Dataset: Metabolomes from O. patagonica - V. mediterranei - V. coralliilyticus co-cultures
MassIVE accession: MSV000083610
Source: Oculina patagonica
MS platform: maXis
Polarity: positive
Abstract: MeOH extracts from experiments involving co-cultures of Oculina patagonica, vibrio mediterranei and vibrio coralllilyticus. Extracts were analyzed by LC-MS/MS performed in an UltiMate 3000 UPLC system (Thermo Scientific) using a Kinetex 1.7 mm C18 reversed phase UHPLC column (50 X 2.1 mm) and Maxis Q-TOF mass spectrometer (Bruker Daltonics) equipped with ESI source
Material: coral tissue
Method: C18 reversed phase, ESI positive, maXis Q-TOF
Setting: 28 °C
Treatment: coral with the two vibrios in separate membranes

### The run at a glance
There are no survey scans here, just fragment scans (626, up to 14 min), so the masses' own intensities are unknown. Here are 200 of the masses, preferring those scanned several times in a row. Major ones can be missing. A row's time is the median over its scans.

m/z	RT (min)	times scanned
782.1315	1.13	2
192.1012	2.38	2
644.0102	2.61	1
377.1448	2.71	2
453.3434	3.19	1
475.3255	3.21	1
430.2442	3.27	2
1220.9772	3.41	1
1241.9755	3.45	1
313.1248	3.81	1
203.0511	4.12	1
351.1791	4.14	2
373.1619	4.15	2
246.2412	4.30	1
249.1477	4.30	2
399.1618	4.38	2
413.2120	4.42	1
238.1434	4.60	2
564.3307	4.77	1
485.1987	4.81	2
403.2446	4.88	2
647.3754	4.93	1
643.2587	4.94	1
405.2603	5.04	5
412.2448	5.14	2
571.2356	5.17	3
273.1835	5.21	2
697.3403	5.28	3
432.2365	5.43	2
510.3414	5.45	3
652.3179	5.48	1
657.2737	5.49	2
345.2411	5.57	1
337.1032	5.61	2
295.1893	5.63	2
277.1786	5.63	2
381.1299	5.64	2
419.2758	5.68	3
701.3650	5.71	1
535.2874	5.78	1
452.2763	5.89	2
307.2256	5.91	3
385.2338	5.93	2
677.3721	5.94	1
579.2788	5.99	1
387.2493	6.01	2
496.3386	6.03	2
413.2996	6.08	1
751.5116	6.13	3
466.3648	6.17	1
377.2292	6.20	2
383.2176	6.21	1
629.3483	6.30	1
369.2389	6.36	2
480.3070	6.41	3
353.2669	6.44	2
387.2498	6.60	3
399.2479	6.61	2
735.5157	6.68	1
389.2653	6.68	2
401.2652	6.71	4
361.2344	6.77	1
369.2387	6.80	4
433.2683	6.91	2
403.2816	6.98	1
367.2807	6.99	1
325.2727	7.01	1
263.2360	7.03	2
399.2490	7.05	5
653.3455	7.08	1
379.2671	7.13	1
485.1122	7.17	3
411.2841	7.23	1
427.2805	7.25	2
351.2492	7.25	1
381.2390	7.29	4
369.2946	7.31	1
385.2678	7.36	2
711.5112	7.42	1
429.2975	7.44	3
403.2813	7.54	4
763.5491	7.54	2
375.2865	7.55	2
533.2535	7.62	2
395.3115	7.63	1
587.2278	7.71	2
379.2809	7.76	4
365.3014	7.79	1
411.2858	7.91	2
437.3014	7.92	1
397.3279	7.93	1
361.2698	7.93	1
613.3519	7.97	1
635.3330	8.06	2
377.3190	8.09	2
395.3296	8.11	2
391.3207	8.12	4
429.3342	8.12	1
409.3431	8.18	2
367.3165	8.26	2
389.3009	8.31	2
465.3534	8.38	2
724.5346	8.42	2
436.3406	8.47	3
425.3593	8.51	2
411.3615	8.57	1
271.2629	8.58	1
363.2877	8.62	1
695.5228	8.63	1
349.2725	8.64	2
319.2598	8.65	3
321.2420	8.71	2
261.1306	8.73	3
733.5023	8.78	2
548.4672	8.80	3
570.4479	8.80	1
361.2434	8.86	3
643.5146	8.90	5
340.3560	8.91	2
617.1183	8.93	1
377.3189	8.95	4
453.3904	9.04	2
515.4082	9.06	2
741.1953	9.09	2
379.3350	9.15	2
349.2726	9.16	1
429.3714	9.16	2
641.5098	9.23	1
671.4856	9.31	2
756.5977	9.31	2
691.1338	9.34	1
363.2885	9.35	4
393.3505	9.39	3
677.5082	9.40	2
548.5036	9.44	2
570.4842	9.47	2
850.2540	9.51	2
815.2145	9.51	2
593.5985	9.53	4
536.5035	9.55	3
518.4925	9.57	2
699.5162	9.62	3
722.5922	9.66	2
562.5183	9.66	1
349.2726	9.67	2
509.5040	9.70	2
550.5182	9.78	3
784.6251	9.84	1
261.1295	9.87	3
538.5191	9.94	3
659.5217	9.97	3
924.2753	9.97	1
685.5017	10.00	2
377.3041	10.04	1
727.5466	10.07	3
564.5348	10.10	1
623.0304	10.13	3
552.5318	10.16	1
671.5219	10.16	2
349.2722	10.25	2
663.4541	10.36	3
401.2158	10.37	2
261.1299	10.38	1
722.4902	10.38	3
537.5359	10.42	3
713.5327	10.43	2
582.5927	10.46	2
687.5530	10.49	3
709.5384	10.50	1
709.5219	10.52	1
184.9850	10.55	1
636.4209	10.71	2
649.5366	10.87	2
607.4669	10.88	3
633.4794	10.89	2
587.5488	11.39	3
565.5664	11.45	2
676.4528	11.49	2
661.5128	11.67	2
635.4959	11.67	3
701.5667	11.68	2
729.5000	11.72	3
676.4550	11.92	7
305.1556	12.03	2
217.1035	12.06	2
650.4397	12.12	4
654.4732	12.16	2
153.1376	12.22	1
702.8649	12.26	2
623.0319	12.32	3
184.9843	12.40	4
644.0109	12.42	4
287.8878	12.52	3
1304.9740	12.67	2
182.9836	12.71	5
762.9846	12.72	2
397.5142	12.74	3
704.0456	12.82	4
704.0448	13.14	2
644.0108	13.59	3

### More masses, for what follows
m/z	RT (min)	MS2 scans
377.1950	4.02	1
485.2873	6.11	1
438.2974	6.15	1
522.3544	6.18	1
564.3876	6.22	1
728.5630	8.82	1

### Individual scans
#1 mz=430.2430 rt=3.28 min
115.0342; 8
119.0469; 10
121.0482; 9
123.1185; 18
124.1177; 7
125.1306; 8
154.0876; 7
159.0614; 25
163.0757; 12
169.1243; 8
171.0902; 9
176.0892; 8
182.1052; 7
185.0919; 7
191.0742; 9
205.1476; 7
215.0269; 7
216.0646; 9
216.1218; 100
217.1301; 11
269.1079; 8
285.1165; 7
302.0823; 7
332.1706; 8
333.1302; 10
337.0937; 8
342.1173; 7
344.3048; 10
Likely COC(=O)CCC(=O)OCCN1C(C)(C)CC(OC(=O)CCC(=O)OC)CC1(C)C (C21H35NO8, [M+H]+). A better scan would help confirm this. Estimated probability 0.73.
Annotated peaks: 332.1706: C15H26NO7+ (loss of C6H10O) | 216.1218: C10H18NO4+ | 216.0646: C12H10NO3+ | 163.0757: C10H11O2+ | 154.0876: C8H12NO2+
Candidates for C21H35NO8 [M+H]+, with the chance of each: COC(=O)CCC(=O)OCCN1C(C)(C)CC(OC(=O)CCC(=O)OC)CC1(C)C 73% | none of these 27%

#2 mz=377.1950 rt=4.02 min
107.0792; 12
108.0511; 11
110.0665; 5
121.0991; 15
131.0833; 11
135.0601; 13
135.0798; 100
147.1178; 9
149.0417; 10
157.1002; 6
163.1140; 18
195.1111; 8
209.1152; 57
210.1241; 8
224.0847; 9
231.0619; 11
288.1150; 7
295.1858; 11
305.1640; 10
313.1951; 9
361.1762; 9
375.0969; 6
Likely Bisphenol A bis(2,3-dihydroxypropyl) ether, CC(C)(c1ccc(OCC(O)CO)cc1)c1ccc(OCC(O)CO)cc1 (C21H28O6, [M+H]+).

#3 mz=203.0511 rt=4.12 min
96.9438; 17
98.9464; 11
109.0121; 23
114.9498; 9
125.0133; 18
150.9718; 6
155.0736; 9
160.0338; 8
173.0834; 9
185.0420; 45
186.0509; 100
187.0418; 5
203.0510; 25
Likely Diphenylsulfoxide, [O-][S+](c1ccccc1)c1ccccc1 (C12H10OS, [M+H]+). A better scan would help confirm this. Estimated probability 0.76.
Annotated peaks: 203.0510: C12H11OS+ (precursor) | 185.0420: C12H9S+ (loss of H2O) | 109.0121: C6H5S+ (loss of C6H6O)
Candidates for C12H10OS [M+H]+, with the chance of each: Diphenylsulfoxide, [O-][S+](c1ccccc1)c1ccccc1 76% | none of these 24%

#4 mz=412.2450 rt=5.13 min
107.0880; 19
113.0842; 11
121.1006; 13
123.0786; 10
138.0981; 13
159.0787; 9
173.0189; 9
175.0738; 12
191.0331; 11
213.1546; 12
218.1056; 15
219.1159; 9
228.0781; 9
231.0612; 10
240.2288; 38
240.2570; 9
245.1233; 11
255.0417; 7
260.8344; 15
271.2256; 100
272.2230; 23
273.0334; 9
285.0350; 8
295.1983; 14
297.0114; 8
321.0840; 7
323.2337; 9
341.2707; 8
lysophosphatidylethanolamine; LPE 13:0; C18H38NO7P; [M+H]+.
Annotated peaks: 323.2337: C16H36O4P+ (loss of C2H3NO3) | 272.2230: C15H30NO3+ | 271.2256: C16H31O3+ | 231.0612: C6H16O7P+ | 121.1006: C9H13+

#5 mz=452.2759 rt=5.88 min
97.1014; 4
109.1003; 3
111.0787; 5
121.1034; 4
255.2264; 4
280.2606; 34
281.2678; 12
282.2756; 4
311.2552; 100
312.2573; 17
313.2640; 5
lysophosphatidylethanolamine; LPE 16:1; C21H42NO7P; [M+H]+.

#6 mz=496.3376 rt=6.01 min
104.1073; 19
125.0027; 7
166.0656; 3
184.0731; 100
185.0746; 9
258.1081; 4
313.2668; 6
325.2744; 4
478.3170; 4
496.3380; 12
[M+H]+ of LPC 16:0, C24H50NO7P (rule-based lipid annotation).
Annotated peaks: 496.3380: C24H51NO7P+ (precursor) | 184.0731: C5H15NO4P+ | 104.1073: C5H14NO+

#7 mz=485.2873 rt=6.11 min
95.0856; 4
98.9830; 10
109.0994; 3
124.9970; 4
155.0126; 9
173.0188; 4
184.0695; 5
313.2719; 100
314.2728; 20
Level 3: C22H45O9P | [M+H]+ | LPG 16:0 or isomer.
Annotated peaks: 313.2719: C19H37O3+

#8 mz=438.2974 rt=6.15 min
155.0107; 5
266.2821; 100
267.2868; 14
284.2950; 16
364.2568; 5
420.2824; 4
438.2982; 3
Lipid LPE O-16:1 (C21H44NO6P, [M+H]+), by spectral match. Double-bond position and branching are not determined.
Annotated peaks: 438.2982: C21H45NO6P+ (precursor) | 284.2950: C18H38NO+ | 155.0107: C3H8O5P+

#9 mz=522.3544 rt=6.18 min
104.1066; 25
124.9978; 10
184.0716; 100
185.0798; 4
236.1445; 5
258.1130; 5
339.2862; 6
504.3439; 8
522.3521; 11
lysophosphatidylcholine; LPC 18:1; C26H52NO7P; [M+H]+. The chain is known only by its carbons and double bonds.
Annotated peaks: 522.3521: C26H53NO7P+ (precursor) | 504.3439: C26H51NO6P+ (loss of H2O) | 236.1445: C17H18N+ | 185.0798: C9H13O4+ | 104.1066: C5H14NO+

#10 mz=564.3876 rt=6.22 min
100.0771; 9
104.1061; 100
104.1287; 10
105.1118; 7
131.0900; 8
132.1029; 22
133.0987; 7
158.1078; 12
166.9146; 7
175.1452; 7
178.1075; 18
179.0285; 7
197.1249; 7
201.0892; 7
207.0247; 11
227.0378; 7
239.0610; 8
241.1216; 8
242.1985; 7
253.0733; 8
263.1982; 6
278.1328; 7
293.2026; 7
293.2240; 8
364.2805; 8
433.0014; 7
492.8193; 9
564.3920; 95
Likely LDGCC 22:5, CCC=CCC=CCC=CCC=CCC=CCCCCCC(=O)OCC(O)COC(OCC[N+](C)(C)C)C(=O)[O-] or a close isomer (C32H53NO7, [M+H]+). Estimated probability 0.75.
Annotated peaks: 564.3920: C32H54NO7+ (precursor) | 241.1216: C16H17O2+ | 178.1075: C7H16NO4+ | 132.1029: C6H14NO2+ | 104.1061: C5H14NO+ | 100.0771: C5H10NO+
Candidates for C32H53NO7 [M+H]+, with the chance of each: LDGCC 22:5, CCC=CCC=CCC=CCC=CCC=CCCCCCC(=O)OCC(O)COC(OCC[N+](C)(C)C)C(=O)[O-] 17% | none of these 83%

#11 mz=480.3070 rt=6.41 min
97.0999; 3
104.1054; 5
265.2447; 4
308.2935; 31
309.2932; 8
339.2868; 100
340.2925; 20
lysophosphatidylethanolamine; LPE 18:1; C23H46NO7P; [M+H]+.
Annotated peaks: 339.2868: C21H39O3+ | 308.2935: C20H38NO+

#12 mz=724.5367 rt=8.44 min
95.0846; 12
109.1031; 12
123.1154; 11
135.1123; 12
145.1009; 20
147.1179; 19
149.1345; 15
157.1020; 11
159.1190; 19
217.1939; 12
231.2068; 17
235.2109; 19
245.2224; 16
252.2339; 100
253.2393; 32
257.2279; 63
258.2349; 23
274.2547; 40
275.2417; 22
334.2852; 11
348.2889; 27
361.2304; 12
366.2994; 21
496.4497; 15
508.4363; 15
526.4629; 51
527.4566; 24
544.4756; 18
Probably HexCer 35:4;O3, C41H73NO9, as [M+H]+. Estimated probability 0.78.
Annotated peaks: 544.4756: C35H62NO3+ | 526.4629: C35H60NO2+ | 508.4363: C31H58NO4+ | 496.4497: C34H58NO+ | 366.2994: C22H40NO3+ | 348.2889: C22H38NO2+ | 274.2547: C19H32N+ | 257.2279: C19H29+ | 252.2339: C16H30NO+ | 217.1939: C16H25+ | 157.1020: C12H13+ | 147.1179: C11H15+ | 145.1009: C11H13+ | 95.0846: C7H11+

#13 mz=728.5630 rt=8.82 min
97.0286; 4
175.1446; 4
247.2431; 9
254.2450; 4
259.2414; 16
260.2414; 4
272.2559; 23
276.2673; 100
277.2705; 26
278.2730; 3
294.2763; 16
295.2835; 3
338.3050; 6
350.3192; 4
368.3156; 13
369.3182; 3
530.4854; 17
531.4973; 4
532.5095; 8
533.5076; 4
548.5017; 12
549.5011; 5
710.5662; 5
Lipid HexCer 35:2;O3 (C41H77NO9, [M+H]+); chains and positions are not fixed. Estimated probability 0.94.
Annotated peaks: 549.5011: C39H65O+ | 548.5017: C35H66NO3+ | 533.5076: C39H65+ | 532.5095: C35H66NO2+ | 368.3156: C22H42NO3+ | 338.3050: C21H40NO2+ | 276.2673: C19H34N+ | 259.2414: C19H31+ | 247.2431: C18H31+ | 97.0286: C5H5O2+

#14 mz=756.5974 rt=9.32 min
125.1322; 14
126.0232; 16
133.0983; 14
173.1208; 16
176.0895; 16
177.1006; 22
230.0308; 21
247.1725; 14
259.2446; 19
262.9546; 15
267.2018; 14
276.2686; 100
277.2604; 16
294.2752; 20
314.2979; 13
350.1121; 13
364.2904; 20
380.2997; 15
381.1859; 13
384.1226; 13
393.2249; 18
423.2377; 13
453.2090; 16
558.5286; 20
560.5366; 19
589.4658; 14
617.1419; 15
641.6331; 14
Probably HexCer 37:2;O3, C43H81NO9, as [M+H]+.

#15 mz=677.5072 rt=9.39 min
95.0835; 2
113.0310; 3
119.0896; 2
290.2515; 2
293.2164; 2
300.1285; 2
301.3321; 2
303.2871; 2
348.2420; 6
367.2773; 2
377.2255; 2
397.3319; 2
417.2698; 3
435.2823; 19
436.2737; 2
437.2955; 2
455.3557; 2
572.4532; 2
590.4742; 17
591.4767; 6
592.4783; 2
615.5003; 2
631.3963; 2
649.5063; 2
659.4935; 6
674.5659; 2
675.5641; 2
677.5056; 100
Tentatively CC(C)CCCCCCCCCCCC(=O)OC(CCCCCCCCCCCC(C)C)CC(=O)NCC(=O)NC(CO)C(=O)O or a related isomer (C37H70N2O7, [M+Na]+). Estimated probability 0.68.
Annotated peaks: 677.5056: C37H70N2NaO7+ (precursor) | 659.4935: C37H68N2NaO6+ (loss of H2O) | 437.2955: C22H42N2NaO5+ | 435.2823: C22H40N2NaO5+ | 367.2773: C24H35N2O+ | 303.2871: C18H39O3+ | 113.0310: C2H6N2NaO2+

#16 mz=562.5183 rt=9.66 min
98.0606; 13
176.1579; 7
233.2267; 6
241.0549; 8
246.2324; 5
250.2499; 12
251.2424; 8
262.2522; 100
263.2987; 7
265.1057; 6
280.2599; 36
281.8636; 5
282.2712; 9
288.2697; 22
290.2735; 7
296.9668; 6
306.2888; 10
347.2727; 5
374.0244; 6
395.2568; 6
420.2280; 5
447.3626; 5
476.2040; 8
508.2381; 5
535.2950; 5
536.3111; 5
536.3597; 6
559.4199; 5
Probably Cer 36:3;O2, C36H67NO3, as [M+H]+. Estimated probability 0.75.
Annotated peaks: 288.2697: C20H34N+ | 262.2522: C18H32N+ | 233.2267: C17H29+ | 98.0606: C5H8NO+

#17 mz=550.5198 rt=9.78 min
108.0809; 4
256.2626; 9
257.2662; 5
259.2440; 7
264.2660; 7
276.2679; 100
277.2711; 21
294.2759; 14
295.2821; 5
Lipid Cer 35:2;O2 (C35H67NO3, [M+H]+); chains and positions are not fixed. Estimated probability 0.93.
Annotated peaks: 276.2679: C19H34N+ | 259.2440: C19H31+ | 256.2626: C16H34NO+ | 108.0809: C7H10N+

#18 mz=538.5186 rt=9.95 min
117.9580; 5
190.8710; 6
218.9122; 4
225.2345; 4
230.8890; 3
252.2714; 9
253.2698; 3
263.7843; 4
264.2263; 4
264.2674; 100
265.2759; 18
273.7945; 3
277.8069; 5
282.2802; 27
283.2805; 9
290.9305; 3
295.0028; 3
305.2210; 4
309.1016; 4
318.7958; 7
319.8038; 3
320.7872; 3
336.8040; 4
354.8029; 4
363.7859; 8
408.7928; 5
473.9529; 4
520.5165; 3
Level 3: Cer 18:1;O2/16:0 | C34H67NO3 | [M+H]+.
Annotated peaks: 282.2802: C18H36NO+ | 264.2674: C18H34N+

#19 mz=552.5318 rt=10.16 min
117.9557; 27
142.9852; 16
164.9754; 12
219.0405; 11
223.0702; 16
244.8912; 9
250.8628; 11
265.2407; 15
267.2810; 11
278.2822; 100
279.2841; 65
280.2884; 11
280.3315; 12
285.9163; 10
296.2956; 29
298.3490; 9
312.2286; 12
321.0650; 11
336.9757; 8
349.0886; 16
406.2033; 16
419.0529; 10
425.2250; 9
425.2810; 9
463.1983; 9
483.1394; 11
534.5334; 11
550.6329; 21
A weak lead: Cer 35:1;O2, C35H69NO3, [M+H]+. Much of the strong signal is not assigned to this ion.

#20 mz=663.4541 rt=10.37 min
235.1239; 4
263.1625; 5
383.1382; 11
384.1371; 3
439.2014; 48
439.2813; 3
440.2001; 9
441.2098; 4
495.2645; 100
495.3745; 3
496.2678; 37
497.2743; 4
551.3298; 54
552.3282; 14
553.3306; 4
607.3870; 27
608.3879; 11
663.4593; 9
[M+H]+, C42H63O4P, C(C)(C)(C)c1cc(C(C)(C)C)ccc1OP(=O)(Oc1ccc(C(C)(C)C)cc1C(C)(C)C)Oc1ccc(C(C)(C)C)cc1C(C)(C)C, Tris(2,4-di-tert-butylphenyl)phosphate [level 2].
Annotated peaks: 663.4593: C42H64O4P+ (precursor) | 607.3870: C38H56O4P+ (loss of C4H8) | 551.3298: C34H48O4P+ | 495.2645: C30H40O4P+ | 439.2014: C26H32O4P+ | 383.1382: C22H24O4P+

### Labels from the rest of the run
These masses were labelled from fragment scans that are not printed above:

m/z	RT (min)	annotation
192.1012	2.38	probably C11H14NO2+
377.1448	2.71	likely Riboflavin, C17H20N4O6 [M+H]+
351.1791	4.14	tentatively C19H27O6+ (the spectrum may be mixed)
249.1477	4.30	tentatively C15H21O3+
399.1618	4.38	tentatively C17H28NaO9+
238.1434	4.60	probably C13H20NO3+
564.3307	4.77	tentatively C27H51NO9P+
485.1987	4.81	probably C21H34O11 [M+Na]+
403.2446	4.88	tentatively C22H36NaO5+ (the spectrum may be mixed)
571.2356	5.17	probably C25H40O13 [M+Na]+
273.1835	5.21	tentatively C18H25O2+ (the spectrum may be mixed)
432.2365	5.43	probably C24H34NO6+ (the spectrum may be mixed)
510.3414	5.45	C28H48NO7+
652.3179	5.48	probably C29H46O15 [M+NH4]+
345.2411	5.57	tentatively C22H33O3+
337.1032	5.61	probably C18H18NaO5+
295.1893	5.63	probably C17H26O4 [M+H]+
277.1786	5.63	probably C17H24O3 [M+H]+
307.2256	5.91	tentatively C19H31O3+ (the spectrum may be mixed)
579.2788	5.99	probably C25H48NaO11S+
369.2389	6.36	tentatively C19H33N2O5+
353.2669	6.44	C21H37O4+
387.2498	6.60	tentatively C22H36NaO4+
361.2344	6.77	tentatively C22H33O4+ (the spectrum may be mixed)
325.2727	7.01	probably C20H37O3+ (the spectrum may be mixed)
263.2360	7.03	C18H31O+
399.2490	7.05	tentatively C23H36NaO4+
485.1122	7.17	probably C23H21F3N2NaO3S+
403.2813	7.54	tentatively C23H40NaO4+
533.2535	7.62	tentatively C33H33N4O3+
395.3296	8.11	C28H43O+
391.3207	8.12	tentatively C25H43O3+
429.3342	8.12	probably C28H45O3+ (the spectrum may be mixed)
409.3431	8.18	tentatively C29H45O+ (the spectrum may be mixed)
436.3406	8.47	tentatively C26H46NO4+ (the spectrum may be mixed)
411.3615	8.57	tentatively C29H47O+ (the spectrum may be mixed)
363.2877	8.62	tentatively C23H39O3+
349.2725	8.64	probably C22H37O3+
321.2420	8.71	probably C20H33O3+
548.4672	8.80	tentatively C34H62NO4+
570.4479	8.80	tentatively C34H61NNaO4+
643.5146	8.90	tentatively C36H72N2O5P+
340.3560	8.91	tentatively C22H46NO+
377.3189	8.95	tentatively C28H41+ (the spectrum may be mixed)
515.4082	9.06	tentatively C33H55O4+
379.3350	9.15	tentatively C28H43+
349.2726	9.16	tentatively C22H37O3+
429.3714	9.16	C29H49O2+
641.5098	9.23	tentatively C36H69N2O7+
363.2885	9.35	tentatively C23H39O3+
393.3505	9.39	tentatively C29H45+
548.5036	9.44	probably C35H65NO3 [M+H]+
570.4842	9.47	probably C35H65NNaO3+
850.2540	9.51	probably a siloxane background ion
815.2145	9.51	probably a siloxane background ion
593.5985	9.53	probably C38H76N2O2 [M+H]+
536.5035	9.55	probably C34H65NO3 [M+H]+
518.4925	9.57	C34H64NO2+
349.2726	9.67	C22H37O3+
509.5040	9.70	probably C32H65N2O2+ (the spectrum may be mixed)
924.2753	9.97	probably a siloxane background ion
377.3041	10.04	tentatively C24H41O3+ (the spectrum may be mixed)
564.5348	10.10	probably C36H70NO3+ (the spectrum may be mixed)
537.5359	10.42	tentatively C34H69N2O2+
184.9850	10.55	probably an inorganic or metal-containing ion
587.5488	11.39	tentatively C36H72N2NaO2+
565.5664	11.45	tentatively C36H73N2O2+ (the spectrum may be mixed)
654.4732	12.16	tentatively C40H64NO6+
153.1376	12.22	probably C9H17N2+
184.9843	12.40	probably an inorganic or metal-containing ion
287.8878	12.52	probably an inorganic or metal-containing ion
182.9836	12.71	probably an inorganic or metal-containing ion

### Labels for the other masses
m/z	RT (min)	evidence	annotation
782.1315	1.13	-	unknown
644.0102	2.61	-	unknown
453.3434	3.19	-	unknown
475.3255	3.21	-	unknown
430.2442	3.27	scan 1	likely COC(=O)CCC(=O)OCCN1C(C)(C)CC(OC(=O)CCC(=O)OC)CC1(C)C, C21H35NO8 [M+H]+, usually a lab contaminant
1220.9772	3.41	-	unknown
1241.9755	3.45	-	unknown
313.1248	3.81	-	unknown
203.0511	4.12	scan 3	likely Diphenylsulfoxide, C12H10OS [M+H]+, usually a lab contaminant
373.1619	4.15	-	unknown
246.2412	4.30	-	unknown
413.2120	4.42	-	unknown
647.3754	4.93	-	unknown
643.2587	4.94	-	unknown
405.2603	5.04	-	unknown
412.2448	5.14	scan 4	LPE 13:0, C18H38NO7P [M+H]+
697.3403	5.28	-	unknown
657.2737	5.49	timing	probably [M+Na]+ of the molecule that gives 652.3179 (C29H46O15)
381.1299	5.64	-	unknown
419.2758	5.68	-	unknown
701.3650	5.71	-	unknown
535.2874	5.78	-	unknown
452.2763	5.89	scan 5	LPE 16:1, C21H42NO7P [M+H]+
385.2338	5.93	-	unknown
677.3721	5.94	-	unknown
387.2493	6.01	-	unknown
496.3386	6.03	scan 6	LPC 16:0, C24H50NO7P [M+H]+
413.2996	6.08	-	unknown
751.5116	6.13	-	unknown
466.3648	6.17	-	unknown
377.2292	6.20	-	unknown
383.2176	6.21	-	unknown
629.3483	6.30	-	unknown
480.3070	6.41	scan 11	LPE 18:1, C23H46NO7P [M+H]+
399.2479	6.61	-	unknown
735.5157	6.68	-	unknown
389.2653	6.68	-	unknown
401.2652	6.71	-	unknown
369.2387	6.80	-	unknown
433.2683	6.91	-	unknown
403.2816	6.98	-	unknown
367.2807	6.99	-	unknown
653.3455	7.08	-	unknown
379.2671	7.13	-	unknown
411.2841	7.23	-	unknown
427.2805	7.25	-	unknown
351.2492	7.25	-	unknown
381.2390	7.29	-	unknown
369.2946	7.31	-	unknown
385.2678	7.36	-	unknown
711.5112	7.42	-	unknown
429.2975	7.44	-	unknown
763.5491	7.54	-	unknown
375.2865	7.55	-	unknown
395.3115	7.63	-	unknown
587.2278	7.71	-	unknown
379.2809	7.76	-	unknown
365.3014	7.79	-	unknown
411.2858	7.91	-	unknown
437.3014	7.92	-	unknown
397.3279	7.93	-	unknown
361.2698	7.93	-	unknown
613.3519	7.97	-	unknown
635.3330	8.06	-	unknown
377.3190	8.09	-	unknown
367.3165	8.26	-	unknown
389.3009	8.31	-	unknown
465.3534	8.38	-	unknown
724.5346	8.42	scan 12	likely HexCer 35:4;O3, C41H73NO9 [M+H]+
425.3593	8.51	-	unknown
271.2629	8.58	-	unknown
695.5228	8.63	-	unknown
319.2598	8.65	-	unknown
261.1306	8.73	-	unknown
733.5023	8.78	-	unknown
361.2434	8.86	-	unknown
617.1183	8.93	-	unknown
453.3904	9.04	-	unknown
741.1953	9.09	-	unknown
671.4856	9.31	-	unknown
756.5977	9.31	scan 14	likely HexCer 37:2;O3, C43H81NO9 [M+H]+
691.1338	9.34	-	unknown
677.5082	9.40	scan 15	tentatively CC(C)CCCCCCCCCCCC(=O)OC(CCCCCCCCCCCC(C)C)CC(=O)NCC(=O)NC(CO)C(=O)O or an isomer, C37H70N2O7 [M+Na]+
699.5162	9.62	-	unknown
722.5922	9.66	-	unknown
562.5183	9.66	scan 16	likely Cer 36:3;O2, C36H67NO3 [M+H]+
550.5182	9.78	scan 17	Cer 35:2;O2, C35H67NO3 [M+H]+
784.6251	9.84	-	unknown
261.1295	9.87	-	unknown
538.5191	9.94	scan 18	Cer 18:1;O2/16:0, C34H67NO3 [M+H]+
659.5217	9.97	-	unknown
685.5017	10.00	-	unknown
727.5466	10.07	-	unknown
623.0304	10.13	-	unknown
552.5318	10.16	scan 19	tentatively Cer 35:1;O2, C35H69NO3 [M+H]+ (the spectrum may be mixed)
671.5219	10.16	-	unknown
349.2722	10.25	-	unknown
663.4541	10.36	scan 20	putatively Tris(2,4-di-tert-butylphenyl)phosphate, C42H63O4P [M+H]+, usually a lab contaminant
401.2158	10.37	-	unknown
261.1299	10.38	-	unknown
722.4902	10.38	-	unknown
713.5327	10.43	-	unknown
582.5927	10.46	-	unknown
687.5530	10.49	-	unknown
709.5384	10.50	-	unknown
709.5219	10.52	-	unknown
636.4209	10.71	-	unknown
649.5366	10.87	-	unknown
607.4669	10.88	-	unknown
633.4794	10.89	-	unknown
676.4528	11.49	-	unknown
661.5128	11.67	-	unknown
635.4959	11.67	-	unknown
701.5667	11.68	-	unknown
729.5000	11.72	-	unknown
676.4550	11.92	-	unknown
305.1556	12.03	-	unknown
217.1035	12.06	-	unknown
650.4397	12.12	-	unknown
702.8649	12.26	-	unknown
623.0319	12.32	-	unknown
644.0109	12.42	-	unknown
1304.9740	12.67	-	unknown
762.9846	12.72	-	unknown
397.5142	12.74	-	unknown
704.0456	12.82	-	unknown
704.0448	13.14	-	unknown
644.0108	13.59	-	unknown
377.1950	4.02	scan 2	likely Bisphenol A bis(2,3-dihydroxypropyl) ether, C21H28O6 [M+H]+, usually a lab contaminant
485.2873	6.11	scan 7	tentatively LPG 16:0 or an isomer, C22H45O9P [M+H]+
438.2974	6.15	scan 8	putatively LPE O-16:1, C21H44NO6P [M+H]+
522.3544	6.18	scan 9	LPC 18:1, C26H52NO7P [M+H]+
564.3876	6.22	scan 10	likely LDGCC 22:5 or an isomer, C32H53NO7 [M+H]+
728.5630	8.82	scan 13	HexCer 35:2;O3, C41H77NO9 [M+H]+

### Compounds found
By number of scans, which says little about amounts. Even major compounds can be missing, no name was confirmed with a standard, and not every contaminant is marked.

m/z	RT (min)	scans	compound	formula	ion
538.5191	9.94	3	Cer 18:1;O2/16:0	C34H67NO3	[M+H]+
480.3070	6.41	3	LPE 18:1	C23H46NO7P	[M+H]+
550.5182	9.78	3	Cer 35:2;O2	C35H67NO3	[M+H]+
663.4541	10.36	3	putatively Tris(2,4-di-tert-butylphenyl)phosphate, usually a lab contaminant	C42H63O4P	[M+H]+
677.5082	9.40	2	tentatively CC(C)CCCCCCCCCCCC(=O)OC(CCCCCCCCCCCC(C)C)CC(=O)NCC(=O)NC(CO)C(=O)O or an isomer	C37H70N2O7	[M+Na]+
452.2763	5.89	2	LPE 16:1	C21H42NO7P	[M+H]+
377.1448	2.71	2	likely Riboflavin	C17H20N4O6	[M+H]+
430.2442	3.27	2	likely COC(=O)CCC(=O)OCCN1C(C)(C)CC(OC(=O)CCC(=O)OC)CC1(C)C, usually a lab contaminant	C21H35NO8	[M+H]+
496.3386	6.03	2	LPC 16:0	C24H50NO7P	[M+H]+
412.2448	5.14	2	LPE 13:0	C18H38NO7P	[M+H]+
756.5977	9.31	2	likely HexCer 37:2;O3	C43H81NO9	[M+H]+
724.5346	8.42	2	likely HexCer 35:4;O3	C41H73NO9	[M+H]+
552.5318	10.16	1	tentatively Cer 35:1;O2 (the spectrum may be mixed)	C35H69NO3	[M+H]+
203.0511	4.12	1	likely Diphenylsulfoxide, usually a lab contaminant	C12H10OS	[M+H]+
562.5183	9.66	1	likely Cer 36:3;O2	C36H67NO3	[M+H]+
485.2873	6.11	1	tentatively LPG 16:0 or an isomer	C22H45O9P	[M+H]+
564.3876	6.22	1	likely LDGCC 22:5 or an isomer	C32H53NO7	[M+H]+
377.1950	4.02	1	likely Bisphenol A bis(2,3-dihydroxypropyl) ether, usually a lab contaminant	C21H28O6	[M+H]+
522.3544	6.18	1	LPC 18:1	C26H52NO7P	[M+H]+
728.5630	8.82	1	HexCer 35:2;O3	C41H77NO9	[M+H]+
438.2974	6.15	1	putatively LPE O-16:1	C21H44NO6P	[M+H]+